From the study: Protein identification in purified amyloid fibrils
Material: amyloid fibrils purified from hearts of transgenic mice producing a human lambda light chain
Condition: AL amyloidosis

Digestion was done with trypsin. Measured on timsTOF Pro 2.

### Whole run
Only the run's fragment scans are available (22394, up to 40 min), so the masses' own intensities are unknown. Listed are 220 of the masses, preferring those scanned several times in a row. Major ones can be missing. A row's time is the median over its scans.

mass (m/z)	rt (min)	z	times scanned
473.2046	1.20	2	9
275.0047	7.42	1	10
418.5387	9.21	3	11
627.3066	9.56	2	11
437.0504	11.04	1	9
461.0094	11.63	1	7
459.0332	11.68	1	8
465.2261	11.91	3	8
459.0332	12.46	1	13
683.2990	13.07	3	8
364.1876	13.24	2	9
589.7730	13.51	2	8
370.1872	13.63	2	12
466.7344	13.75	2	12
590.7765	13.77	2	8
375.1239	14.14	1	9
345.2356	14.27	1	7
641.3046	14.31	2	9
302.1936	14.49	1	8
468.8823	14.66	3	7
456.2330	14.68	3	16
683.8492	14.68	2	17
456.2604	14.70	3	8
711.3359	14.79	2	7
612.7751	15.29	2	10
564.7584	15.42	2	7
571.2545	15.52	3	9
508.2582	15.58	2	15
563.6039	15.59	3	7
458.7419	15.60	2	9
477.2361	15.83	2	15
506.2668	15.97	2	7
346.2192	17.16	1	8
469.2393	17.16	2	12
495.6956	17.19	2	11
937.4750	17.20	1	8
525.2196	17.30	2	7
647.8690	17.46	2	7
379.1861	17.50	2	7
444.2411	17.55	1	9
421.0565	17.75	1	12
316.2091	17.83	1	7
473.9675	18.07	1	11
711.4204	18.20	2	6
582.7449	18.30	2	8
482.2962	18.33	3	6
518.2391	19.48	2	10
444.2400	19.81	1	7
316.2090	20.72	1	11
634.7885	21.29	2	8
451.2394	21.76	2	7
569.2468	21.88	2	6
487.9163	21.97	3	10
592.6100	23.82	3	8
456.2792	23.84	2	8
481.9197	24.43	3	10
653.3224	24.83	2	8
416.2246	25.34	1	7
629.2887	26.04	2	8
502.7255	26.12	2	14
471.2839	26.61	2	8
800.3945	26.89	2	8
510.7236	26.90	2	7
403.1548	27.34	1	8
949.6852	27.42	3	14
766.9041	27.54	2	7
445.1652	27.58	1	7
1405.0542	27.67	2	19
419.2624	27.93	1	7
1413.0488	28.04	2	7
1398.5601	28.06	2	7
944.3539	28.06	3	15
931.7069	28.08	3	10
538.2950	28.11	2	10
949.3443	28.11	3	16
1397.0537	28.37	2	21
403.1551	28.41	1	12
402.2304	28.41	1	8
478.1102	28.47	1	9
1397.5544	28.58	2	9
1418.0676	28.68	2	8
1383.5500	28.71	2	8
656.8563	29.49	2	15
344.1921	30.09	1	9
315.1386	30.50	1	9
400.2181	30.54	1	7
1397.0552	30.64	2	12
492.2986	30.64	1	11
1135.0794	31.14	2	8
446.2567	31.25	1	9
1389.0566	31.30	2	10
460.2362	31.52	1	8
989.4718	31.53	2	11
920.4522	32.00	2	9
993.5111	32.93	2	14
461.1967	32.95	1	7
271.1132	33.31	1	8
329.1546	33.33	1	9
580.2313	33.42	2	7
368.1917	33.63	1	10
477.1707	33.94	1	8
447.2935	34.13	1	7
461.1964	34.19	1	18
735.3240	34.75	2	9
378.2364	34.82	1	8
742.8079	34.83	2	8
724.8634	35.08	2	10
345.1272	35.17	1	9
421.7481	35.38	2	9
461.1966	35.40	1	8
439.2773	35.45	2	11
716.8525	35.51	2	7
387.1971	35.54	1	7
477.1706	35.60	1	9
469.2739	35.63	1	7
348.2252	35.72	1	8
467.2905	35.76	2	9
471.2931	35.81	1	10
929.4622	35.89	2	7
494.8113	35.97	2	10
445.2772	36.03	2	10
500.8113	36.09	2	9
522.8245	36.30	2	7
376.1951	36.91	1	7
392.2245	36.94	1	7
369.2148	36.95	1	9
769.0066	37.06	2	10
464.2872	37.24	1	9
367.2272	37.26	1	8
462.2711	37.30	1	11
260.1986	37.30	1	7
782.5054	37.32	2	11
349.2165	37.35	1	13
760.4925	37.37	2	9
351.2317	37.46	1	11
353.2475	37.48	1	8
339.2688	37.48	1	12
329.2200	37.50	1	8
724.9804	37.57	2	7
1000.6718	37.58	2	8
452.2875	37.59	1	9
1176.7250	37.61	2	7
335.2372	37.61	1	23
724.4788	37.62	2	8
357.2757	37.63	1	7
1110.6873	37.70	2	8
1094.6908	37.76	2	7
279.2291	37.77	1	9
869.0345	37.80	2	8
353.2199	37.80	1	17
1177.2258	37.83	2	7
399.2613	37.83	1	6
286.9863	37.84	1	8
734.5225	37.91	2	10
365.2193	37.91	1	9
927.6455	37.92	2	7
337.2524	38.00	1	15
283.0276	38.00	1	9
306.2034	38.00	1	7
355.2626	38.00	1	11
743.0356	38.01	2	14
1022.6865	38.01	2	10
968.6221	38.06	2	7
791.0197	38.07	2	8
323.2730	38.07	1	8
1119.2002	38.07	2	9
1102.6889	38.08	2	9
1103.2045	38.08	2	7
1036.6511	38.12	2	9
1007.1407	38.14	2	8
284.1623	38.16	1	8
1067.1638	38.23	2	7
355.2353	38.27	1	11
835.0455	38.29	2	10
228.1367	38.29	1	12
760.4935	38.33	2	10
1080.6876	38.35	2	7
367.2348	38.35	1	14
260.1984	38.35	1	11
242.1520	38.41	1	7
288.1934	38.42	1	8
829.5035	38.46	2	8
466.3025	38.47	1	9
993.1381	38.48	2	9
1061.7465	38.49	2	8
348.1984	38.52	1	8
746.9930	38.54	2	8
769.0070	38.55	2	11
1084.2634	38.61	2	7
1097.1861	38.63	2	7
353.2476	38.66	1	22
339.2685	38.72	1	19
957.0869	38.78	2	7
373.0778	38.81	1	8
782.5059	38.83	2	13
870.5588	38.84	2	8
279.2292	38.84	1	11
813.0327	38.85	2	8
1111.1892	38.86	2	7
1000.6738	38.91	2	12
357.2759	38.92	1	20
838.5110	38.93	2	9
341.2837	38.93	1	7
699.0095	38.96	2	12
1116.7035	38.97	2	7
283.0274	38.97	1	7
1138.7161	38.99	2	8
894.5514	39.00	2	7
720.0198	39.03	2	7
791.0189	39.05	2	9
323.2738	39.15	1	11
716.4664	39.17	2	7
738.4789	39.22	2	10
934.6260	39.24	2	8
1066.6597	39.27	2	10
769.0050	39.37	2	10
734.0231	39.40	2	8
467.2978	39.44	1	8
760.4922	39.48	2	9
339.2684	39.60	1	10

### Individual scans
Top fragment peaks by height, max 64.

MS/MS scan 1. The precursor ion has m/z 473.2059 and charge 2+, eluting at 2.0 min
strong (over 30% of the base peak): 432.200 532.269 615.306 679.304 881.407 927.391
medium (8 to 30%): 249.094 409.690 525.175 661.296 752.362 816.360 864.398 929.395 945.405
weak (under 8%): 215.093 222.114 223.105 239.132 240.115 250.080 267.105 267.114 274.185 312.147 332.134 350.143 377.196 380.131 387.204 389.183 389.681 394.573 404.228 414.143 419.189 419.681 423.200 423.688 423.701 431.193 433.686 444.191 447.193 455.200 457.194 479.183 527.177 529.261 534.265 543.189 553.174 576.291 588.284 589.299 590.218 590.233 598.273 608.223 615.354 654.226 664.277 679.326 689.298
Best match: EHM(+15.99)EEVR, probability 98%
Annotation:
* 615.306 = y(5)-CH4SO
* 679.304 = y(5)
* 532.269 = y(4)
* 945.405 = precursor
* 752.362 = y(6)-CH4SO
* 816.360 = y(6)
* 249.094 = b(2)-H2O
* 661.296 = y(5)-H2O
* 525.175 = b(4)-H2O
* 267.105 = b(2)
* 350.143 = b(3)-CH4SO
* 414.143 = b(3)
* 274.185 = y(2)
* 608.223 = b(5)-CH4SO
* 543.189 = b(4)
* 479.183 = b(4)-CH4SO

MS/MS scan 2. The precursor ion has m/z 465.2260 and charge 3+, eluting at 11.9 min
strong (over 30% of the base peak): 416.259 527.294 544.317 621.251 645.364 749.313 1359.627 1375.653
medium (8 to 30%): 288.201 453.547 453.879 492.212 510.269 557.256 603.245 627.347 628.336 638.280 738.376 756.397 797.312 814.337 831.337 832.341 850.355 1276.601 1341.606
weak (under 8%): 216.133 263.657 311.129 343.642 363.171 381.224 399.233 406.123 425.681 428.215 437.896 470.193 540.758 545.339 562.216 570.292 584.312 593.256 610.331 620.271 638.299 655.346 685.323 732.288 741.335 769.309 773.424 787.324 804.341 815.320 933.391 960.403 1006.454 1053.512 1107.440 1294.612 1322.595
Best match: SKM(+15.99)EEQTQQIR, probability 99%
Annotation:
* 645.364 = y(5)
* 544.317 = y(4)
* 416.259 = y(3)
* 527.294 = y(4)-NH3
* 749.313 = b(6)
* 621.251 = b(5)
* 832.341 = b(7)-H2O
* 756.397 = y(6)-NH3
* 492.212 = b(4)
* 850.355 = b(7)
* 603.245 = b(5)-H2O
* 288.201 = y(2)
* 627.347 = y(5)-H2O
* 557.256 = b(5)-CH4SO
* 628.336 = y(5)-NH3
* 399.233 = y(3)-NH3
* 593.256 = a(5)
* 425.681 = b(7)++
* 960.403 = b(8)-H2O
* 216.133 = b(2)
* 732.288 = b(6)-NH3
* 311.129 = b(5)++
* 406.123 = M(+15.99)EE internal
* 428.215 = b(4)-CH4SO
* 773.424 = y(6)
* 363.171 = b(3)

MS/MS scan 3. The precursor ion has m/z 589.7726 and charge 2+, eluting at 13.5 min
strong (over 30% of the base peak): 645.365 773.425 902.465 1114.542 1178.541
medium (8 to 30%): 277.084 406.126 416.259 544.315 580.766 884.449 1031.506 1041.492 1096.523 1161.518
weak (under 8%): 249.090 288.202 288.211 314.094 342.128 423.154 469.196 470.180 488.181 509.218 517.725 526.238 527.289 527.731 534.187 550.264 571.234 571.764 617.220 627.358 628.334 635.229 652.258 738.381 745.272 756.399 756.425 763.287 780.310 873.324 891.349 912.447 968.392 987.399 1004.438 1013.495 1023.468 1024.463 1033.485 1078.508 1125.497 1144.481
Relative to scan 2, the neutral mass is about 215.13 Da lighter. Recurring here: scan 2's y(2), y(3), y(4), y(5) and y(6). Moved by the same mass: that scan's b(4) to 277.084 (b(2) here), b(5) to 406.126 (b(3) here), b(6) to 534.187 (b(4) here), b(7) to 635.229 (b(5) here).
Best match: M(+15.99)EEQTQQIR, probability 99%
Annotation:
* 1178.541 = precursor
* 902.465 = y(7)
* 773.425 = y(6)
* 645.365 = y(5)
* 544.315 = y(4)
* 580.766 = precursor-H2O++
* 1031.506 = y(8)
* 884.449 = y(7)-H2O
* 416.259 = y(3)
* 277.084 = b(2)
* 406.126 = b(3)
* 756.399 = y(6)-NH3
* 534.187 = b(4)
* 1013.495 = y(8)-H2O
* 891.349 = b(7)
* 635.229 = b(5)
* 617.220 = b(5)-H2O
* 288.202 = y(2)
* 763.287 = b(6)
* 249.090 = a(2)
* 745.272 = b(6)-H2O
* 342.128 = b(3)-CH4SO
* 1004.438 = b(8)
* 527.289 = y(4)-NH3
* 628.334 = y(5)-NH3
* 571.234 = b(5)-CH4SO
* 627.358 = y(5)-H2O
* 987.399 = b(8)-NH3

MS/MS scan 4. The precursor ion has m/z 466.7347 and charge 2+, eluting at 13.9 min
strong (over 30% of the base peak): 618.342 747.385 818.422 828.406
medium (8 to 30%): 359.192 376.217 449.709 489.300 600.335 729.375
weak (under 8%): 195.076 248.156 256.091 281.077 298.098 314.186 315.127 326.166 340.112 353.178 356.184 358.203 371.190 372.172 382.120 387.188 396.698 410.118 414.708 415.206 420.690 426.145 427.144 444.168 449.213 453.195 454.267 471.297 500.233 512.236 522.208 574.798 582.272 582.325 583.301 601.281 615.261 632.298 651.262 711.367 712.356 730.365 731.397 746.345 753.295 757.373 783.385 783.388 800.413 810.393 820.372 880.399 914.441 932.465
Best match: NAEELQTK, probability 99%
Annotation:
* 747.385 = y(6)
* 618.342 = y(5)
* 818.422 = y(7)
* 489.300 = y(4)
* 729.375 = y(6)-H2O
* 600.335 = y(5)-H2O
* 359.192 = y(3)-NH3
* 376.217 = y(3)
* 730.365 = y(6)-NH3
* 800.413 = y(7)-H2O
* 315.127 = b(3)
* 932.465 = precursor
* 248.156 = y(2)
* 500.233 = EELQ internal
* 298.098 = b(3)-NH3
* 358.203 = y(3)-H2O
* 372.172 = EEL internal
* 444.168 = b(4)
* 353.178 = ELQ-H2O internal
* 427.144 = b(4)-NH3
* 371.190 = ELQ internal

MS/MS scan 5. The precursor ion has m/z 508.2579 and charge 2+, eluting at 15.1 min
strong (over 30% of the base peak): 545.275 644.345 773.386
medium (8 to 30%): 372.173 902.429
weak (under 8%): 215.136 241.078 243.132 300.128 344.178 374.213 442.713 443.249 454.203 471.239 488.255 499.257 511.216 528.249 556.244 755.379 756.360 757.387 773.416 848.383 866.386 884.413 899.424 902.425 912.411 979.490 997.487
Best match: LEEVGNQAR, probability 99%
Annotation:
* 773.386 = y(7)
* 545.275 = y(5)
* 644.345 = y(6)
* 902.429 = y(8)
* 372.173 = b(3)
* 243.132 = b(2)
* 884.413 = y(8)-H2O
* 488.255 = y(4)
* 215.136 = a(2)
* 755.379 = y(7)-H2O
* 374.213 = y(3)
* 528.249 = y(5)-NH3
* 756.360 = y(7)-NH3
* 344.178 = a(3)
* 442.713 = y(8)-H2O++
* 443.249 = a(4)
* 471.239 = b(4)
* 499.257 = precursor-H2O++
* 300.128 = GNQ internal

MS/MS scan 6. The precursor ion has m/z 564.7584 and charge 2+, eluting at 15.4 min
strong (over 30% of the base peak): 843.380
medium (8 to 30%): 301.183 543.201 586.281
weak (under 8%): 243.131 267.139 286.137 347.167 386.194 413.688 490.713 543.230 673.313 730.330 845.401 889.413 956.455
Best match: DGIP(+15.99)GSP(+15.99)GDPGK, probability 75%
Annotation:
* 843.380 = y(9)
* 543.201 = P(+15.99)GSP(+15.99)GD internal
* 586.281 = y(6)
* 301.183 = y(3)
* 730.330 = y(8)
* 543.230 = b(6)
* 673.313 = y(7)
* 286.137 = b(3)
* 413.688 = y(9)-NH3++
* 956.455 = y(10)

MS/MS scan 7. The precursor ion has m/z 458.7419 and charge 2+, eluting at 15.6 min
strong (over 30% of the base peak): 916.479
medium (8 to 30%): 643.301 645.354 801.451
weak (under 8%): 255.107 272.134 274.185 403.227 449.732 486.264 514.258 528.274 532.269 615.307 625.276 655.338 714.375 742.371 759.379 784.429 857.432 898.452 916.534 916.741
Best match: DRLEEVR, probability 99%
Annotation:
* 916.479 = precursor
* 643.301 = b(5)
* 801.451 = y(6)
* 645.354 = y(5)
* 274.185 = y(2)
* 532.269 = y(4)
* 615.307 = a(5)
* 514.258 = b(4)
* 742.371 = b(6)
* 784.429 = y(6)-NH3
* 714.375 = a(6)
* 449.732 = precursor-H2O++
* 255.107 = b(2)-NH3
* 403.227 = y(3)
* 528.274 = RLEE internal
* 486.264 = a(4)
* 272.134 = b(2)

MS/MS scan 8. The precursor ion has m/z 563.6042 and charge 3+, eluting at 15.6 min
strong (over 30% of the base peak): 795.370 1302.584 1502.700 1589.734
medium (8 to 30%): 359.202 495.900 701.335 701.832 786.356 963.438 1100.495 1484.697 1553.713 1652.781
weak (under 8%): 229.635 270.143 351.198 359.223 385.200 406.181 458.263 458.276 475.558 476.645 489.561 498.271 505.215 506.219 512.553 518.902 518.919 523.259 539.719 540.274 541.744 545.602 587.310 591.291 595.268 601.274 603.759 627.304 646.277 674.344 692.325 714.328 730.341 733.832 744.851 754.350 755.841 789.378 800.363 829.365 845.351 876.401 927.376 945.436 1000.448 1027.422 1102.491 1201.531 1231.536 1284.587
Best match: VSTVTTHSSDSEVPSR, probability 99%
Annotation:
* 1589.734 = y(15)
* 1502.700 = y(14)
* 795.370 = y(15)++
* 1302.584 = y(12)
* 963.438 = y(9)
* 1100.495 = y(10)
* 359.202 = y(3)
* 701.832 = y(13)++ iso1
* 1484.697 = y(14)-H2O
* 786.356 = y(15)-H2O++
* 701.335 = y(13)++
* 1231.536 = b(12)
* 674.344 = y(6)
* 1284.587 = y(12)-H2O
* 789.378 = y(7)
* 601.274 = y(11)++
* 458.276 = y(4)
* 270.143 = b(3)-H2O
* 876.401 = y(8)
* 692.325 = y(13)-H2O++
* 587.310 = y(5)
* 1102.491 = b(11)
* 945.436 = y(9)-H2O
* 541.744 = y(10)-H2O++
* 714.328 = b(14)++
* 1201.531 = y(11)

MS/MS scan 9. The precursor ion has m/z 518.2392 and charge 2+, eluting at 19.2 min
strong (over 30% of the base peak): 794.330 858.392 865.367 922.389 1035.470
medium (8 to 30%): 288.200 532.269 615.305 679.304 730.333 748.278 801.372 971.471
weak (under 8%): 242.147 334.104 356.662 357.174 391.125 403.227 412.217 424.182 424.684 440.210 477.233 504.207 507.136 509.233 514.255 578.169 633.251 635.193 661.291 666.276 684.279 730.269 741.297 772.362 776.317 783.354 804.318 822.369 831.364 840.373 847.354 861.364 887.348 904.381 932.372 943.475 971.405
Best match: LGADM(+15.99)EDLR, probability 99%
Annotation:
* 922.389 = y(8)
* 1035.470 = precursor
* 794.330 = y(6)
* 865.367 = y(7)
* 858.392 = y(8)-CH4SO
* 679.304 = y(5)
* 532.269 = y(4)
* 801.372 = y(7)-CH4SO
* 288.200 = y(2)
* 730.333 = y(6)-CH4SO
* 615.305 = y(5)-CH4SO
* 748.278 = b(7)
* 904.381 = y(8)-H2O
* 403.227 = y(3)
* 357.174 = b(4)
* 776.317 = y(6)-H2O
* 509.233 = precursor-H2O++
* 514.255 = y(4)-H2O
* 730.269 = b(7)-H2O
* 504.207 = b(5)
* 684.279 = b(7)-CH4SO
* 242.147 = b(3)
* 440.210 = b(5)-CH4SO
* 847.354 = y(7)-H2O
* 507.136 = DM(+15.99)ED internal
* 424.182 = y(7)-H2O++
* 633.251 = b(6)
* 861.364 = b(8)
* 334.104 = ADM(+15.99) internal
* 391.125 = GADM(+15.99) internal
* 661.291 = y(5)-H2O

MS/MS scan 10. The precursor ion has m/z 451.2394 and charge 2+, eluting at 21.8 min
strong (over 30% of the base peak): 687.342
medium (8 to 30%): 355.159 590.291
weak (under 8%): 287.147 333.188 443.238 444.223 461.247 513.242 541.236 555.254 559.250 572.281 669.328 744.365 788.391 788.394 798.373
Best match: LTPEQWK, probability 99%
Annotation:
* 687.342 = y(5)
* 590.291 = y(4)
* 355.159 = PEQ internal
* 461.247 = y(3)
* 444.223 = y(3)-NH3
* 541.236 = PEQW internal
* 572.281 = y(4)-H2O
* 333.188 = y(2)
* 669.328 = y(5)-H2O
* 443.238 = y(3)-H2O
* 788.394 = y(6)

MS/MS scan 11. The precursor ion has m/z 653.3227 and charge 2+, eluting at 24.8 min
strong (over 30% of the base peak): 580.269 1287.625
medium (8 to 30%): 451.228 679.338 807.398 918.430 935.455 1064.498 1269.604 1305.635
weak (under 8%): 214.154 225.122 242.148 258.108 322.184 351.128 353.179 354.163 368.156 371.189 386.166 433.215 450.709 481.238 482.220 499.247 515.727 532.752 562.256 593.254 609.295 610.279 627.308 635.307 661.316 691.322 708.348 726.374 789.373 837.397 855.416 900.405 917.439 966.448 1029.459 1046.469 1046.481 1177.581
Best match: QLEQQVEEFR, probability 99%
Annotation:
* 580.269 = y(4)
* 679.338 = y(5)
* 1064.498 = y(8)
* 807.398 = y(6)
* 935.455 = y(7)
* 1305.635 = precursor
* 918.430 = y(7)-NH3
* 451.228 = y(3)
* 610.279 = b(5)-NH3
* 322.184 = y(2)
* 1177.581 = y(9)
* 917.439 = y(7)-H2O
* 482.220 = b(4)-NH3
* 499.247 = b(4)
* 371.189 = b(3)
* 354.163 = b(3)-NH3
* 562.256 = y(4)-H2O
* 966.448 = b(8)-H2O
* 214.154 = a(2)
* 353.179 = b(3)-H2O
* 242.148 = b(2)
* 609.295 = b(5)-H2O
* 368.156 = EQQ-H2O internal
* 481.238 = b(4)-H2O
* 627.308 = b(5)
* 258.108 = EQ internal
* 386.166 = EQQ internal
* 726.374 = b(6)
* 1046.481 = y(8)-H2O
* 855.416 = b(7)
* 225.122 = b(2)-NH3
* 433.215 = y(3)-H2O
* 532.752 = y(8)++

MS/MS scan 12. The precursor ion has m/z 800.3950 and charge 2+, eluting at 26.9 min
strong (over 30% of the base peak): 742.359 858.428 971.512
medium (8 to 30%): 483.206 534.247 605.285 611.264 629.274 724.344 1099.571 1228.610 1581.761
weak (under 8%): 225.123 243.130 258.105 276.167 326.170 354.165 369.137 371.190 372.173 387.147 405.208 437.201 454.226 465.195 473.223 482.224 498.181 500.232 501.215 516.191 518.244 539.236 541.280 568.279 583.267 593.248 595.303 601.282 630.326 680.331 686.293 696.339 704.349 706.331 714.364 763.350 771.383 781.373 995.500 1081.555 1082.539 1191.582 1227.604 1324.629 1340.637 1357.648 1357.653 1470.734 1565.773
Best match: ELEEQLGPVAEETR, probability 99%
Annotation:
* 858.428 = y(8)
* 971.512 = y(9)
* 742.359 = b(6)
* 629.274 = b(5)
* 605.285 = y(5)
* 1099.571 = y(10)
* 724.344 = b(6)-H2O
* 611.264 = b(5)-H2O
* 534.247 = y(4)
* 1228.610 = y(11)
* 483.206 = b(4)-H2O
* 501.215 = b(4)
* 1357.653 = y(12)
* 781.373 = b(7)-H2O
* 714.364 = a(6)
* 387.147 = EEQ internal
* 500.232 = LEEQ internal
* 405.208 = y(3)
* 372.173 = b(3)
* 995.500 = b(9)
* 354.165 = b(3)-H2O
* 369.137 = EEQ-H2O internal
* 1081.555 = y(10)-H2O
* 1340.637 = y(12)-NH3
* 1470.734 = y(13)
* 601.282 = a(5)
* 1082.539 = y(10)-NH3
* 704.349 = y(6)
* 258.105 = EQ internal
* 541.280 = y(10)-H2O++
* 276.167 = y(2)
* 371.190 = EQL internal
* 225.123 = b(2)-H2O
* 243.130 = b(2)
* 1324.629 = b(12)
* 473.223 = a(4)

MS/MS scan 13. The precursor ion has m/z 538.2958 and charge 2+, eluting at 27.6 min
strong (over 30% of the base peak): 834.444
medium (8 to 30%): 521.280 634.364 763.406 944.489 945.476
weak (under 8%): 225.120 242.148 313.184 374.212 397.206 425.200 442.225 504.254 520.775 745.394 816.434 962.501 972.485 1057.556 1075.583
Best match: LQAEIFQAR, probability 99%
Annotation:
* 834.444 = y(7)
* 763.406 = y(6)
* 521.280 = y(4)
* 634.364 = y(5)
* 944.489 = y(8)-H2O
* 945.476 = y(8)-NH3
* 962.501 = y(8)
* 242.148 = b(2)
* 1075.583 = precursor
* 374.212 = y(3)
* 442.225 = b(4)
* 313.184 = b(3)
* 816.434 = y(7)-H2O
* 425.200 = b(4)-NH3
* 504.254 = y(4)-NH3
* 745.394 = y(6)-H2O
* 225.120 = b(2)-NH3

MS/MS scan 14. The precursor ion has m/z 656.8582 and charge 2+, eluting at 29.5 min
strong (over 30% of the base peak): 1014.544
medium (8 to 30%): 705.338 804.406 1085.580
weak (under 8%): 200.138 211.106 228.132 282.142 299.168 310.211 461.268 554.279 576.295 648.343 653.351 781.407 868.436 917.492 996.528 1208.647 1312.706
Best match: NLAPLVEDVQSK, probability 99%
Annotation:
* 1014.544 = y(9)
* 1085.580 = y(10)
* 804.406 = y(7)
* 705.338 = y(6)
* 299.168 = b(3)
* 917.492 = y(8)
* 228.132 = b(2)
* 996.528 = y(9)-H2O
* 576.295 = y(5)
* 554.279 = PLVED internal
* 653.351 = PLVEDV internal
* 211.106 = b(2)-NH3
* 461.268 = y(4)
* 1312.706 = precursor
* 282.142 = b(3)-NH3
* 200.138 = a(2)
* 648.343 = precursor-NH3++
* 310.211 = PLV internal

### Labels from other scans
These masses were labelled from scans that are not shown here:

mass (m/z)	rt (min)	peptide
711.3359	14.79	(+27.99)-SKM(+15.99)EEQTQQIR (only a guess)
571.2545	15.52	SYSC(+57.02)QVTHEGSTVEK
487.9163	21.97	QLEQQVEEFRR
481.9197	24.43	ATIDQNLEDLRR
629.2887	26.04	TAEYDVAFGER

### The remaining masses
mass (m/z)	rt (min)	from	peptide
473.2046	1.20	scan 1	EHM(+15.99)EEVR
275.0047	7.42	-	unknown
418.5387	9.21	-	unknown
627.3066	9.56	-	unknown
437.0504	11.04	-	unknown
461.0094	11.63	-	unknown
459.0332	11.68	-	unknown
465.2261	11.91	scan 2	SKM(+15.99)EEQTQQIR
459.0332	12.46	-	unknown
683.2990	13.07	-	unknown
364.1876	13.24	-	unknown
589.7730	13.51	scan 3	M(+15.99)EEQTQQIR
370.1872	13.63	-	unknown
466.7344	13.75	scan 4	NAEELQTK
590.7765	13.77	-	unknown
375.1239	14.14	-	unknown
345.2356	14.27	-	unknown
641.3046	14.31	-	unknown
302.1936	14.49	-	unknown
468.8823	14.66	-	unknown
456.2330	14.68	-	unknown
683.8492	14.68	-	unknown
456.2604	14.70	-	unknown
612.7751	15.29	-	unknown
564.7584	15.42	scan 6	DGIP(+15.99)GSP(+15.99)GDPGK (uncertain)
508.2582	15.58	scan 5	LEEVGNQAR
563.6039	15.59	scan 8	VSTVTTHSSDSEVPSR
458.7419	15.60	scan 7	DRLEEVR
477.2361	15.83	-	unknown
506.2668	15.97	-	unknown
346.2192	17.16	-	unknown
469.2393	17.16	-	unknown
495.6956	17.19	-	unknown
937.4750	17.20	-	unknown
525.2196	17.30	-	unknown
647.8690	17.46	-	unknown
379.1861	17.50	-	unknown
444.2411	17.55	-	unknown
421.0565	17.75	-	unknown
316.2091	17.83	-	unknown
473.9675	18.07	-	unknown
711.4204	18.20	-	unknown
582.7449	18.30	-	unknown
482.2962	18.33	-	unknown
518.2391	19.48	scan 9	LGADM(+15.99)EDLR
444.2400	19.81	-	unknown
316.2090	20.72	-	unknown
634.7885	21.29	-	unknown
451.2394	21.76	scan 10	LTPEQWK
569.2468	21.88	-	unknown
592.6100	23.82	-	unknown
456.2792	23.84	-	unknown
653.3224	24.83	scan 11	QLEQQVEEFR
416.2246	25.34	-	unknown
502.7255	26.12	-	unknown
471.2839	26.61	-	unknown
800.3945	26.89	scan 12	ELEEQLGPVAEETR
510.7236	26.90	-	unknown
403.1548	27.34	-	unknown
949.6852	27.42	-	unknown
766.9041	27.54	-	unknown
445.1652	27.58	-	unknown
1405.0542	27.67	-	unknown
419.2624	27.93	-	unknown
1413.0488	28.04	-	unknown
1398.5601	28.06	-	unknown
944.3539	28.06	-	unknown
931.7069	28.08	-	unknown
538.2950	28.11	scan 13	LQAEIFQAR
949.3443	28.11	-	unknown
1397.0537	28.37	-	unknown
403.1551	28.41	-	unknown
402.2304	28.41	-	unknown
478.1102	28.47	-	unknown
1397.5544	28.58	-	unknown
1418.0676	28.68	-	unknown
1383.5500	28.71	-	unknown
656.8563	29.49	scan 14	NLAPLVEDVQSK
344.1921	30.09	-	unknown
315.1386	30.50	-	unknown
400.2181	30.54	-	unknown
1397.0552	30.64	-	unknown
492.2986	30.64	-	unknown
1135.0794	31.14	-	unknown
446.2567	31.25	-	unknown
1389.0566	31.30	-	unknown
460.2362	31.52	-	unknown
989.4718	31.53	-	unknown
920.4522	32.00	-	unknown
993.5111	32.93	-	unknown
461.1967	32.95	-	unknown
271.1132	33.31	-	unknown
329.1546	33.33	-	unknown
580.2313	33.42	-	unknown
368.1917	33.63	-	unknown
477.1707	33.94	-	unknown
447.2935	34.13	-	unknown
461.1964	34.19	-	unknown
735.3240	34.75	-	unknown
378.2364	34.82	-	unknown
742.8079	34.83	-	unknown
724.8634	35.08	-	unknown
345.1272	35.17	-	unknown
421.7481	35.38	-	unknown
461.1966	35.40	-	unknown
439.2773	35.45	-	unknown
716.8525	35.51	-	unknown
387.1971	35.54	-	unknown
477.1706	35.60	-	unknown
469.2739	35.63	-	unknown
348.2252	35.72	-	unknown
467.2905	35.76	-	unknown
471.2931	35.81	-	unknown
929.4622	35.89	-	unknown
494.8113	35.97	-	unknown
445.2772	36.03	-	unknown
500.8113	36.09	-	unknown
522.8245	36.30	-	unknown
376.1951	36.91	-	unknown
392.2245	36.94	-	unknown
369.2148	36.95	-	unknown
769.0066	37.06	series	probably a PEG-type polymer or detergent, in a series 44.026 Da apart in neutral mass
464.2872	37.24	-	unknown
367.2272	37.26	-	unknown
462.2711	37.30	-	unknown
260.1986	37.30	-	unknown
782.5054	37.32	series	probably a PEG-type polymer or detergent, in a series 44.026 Da apart in neutral mass
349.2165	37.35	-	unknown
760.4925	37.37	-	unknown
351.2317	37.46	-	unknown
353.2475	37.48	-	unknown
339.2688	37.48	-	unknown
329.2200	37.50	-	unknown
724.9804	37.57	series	probably a PEG-type polymer or detergent, in a series 44.026 Da apart in neutral mass
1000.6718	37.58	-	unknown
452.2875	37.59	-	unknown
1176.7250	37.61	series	probably a PEG-type polymer or detergent, in a series 44.026 Da apart in neutral mass
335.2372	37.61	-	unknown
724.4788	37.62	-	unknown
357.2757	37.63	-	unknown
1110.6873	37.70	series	probably a PEG-type polymer or detergent, in a series 44.026 Da apart in neutral mass
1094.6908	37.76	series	probably a PEG-type polymer or detergent, in a series 44.026 Da apart in neutral mass
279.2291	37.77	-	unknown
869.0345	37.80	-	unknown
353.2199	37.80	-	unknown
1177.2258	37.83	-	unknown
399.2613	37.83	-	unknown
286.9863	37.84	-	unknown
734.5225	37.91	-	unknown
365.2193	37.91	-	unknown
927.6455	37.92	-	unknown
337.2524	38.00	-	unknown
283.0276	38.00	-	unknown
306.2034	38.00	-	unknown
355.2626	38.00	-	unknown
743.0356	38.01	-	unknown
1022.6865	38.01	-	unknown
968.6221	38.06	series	probably a PEG-type polymer or detergent, in a series 44.026 Da apart in neutral mass
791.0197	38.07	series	probably a PEG-type polymer or detergent, in a series 44.026 Da apart in neutral mass
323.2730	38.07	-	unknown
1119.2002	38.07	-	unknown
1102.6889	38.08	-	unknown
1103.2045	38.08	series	probably a PEG-type polymer or detergent, in a series 44.026 Da apart in neutral mass
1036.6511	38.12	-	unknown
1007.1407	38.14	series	probably a PEG-type polymer or detergent, in a series 44.026 Da apart in neutral mass
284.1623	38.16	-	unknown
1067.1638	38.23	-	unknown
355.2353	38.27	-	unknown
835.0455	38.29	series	probably a PEG-type polymer or detergent, in a series 44.026 Da apart in neutral mass
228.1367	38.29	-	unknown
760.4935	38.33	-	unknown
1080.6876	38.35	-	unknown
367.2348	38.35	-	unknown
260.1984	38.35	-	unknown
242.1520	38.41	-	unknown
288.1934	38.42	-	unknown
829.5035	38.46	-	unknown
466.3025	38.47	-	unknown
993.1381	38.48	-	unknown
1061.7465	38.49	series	probably a PEG-type polymer or detergent, in a series 44.026 Da apart in neutral mass
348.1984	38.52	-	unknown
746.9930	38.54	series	probably a PEG-type polymer or detergent, in a series 44.026 Da apart in neutral mass
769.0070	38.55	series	probably a PEG-type polymer or detergent, in a series 44.026 Da apart in neutral mass
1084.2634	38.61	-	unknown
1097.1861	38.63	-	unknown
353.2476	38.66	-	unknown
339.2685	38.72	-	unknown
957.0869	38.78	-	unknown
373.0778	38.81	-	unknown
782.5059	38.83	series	probably a PEG-type polymer or detergent, in a series 44.026 Da apart in neutral mass
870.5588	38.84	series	probably a PEG-type polymer or detergent, in a series 44.026 Da apart in neutral mass
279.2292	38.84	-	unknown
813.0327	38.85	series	probably a PEG-type polymer or detergent, in a series 44.026 Da apart in neutral mass
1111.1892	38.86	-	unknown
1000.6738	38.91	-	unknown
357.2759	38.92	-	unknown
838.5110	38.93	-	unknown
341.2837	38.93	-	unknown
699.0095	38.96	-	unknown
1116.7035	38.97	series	probably a PEG-type polymer or detergent, in a series 44.026 Da apart in neutral mass
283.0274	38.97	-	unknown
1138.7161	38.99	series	probably a PEG-type polymer or detergent, in a series 44.026 Da apart in neutral mass
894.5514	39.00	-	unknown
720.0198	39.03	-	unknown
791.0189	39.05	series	probably a PEG-type polymer or detergent, in a series 44.026 Da apart in neutral mass
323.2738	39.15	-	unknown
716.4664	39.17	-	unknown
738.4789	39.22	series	probably a PEG-type polymer or detergent, in a series 44.026 Da apart in neutral mass
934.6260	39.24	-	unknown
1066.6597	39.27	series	probably a PEG-type polymer or detergent, in a series 44.026 Da apart in neutral mass
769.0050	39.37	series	probably a PEG-type polymer or detergent, in a series 44.026 Da apart in neutral mass
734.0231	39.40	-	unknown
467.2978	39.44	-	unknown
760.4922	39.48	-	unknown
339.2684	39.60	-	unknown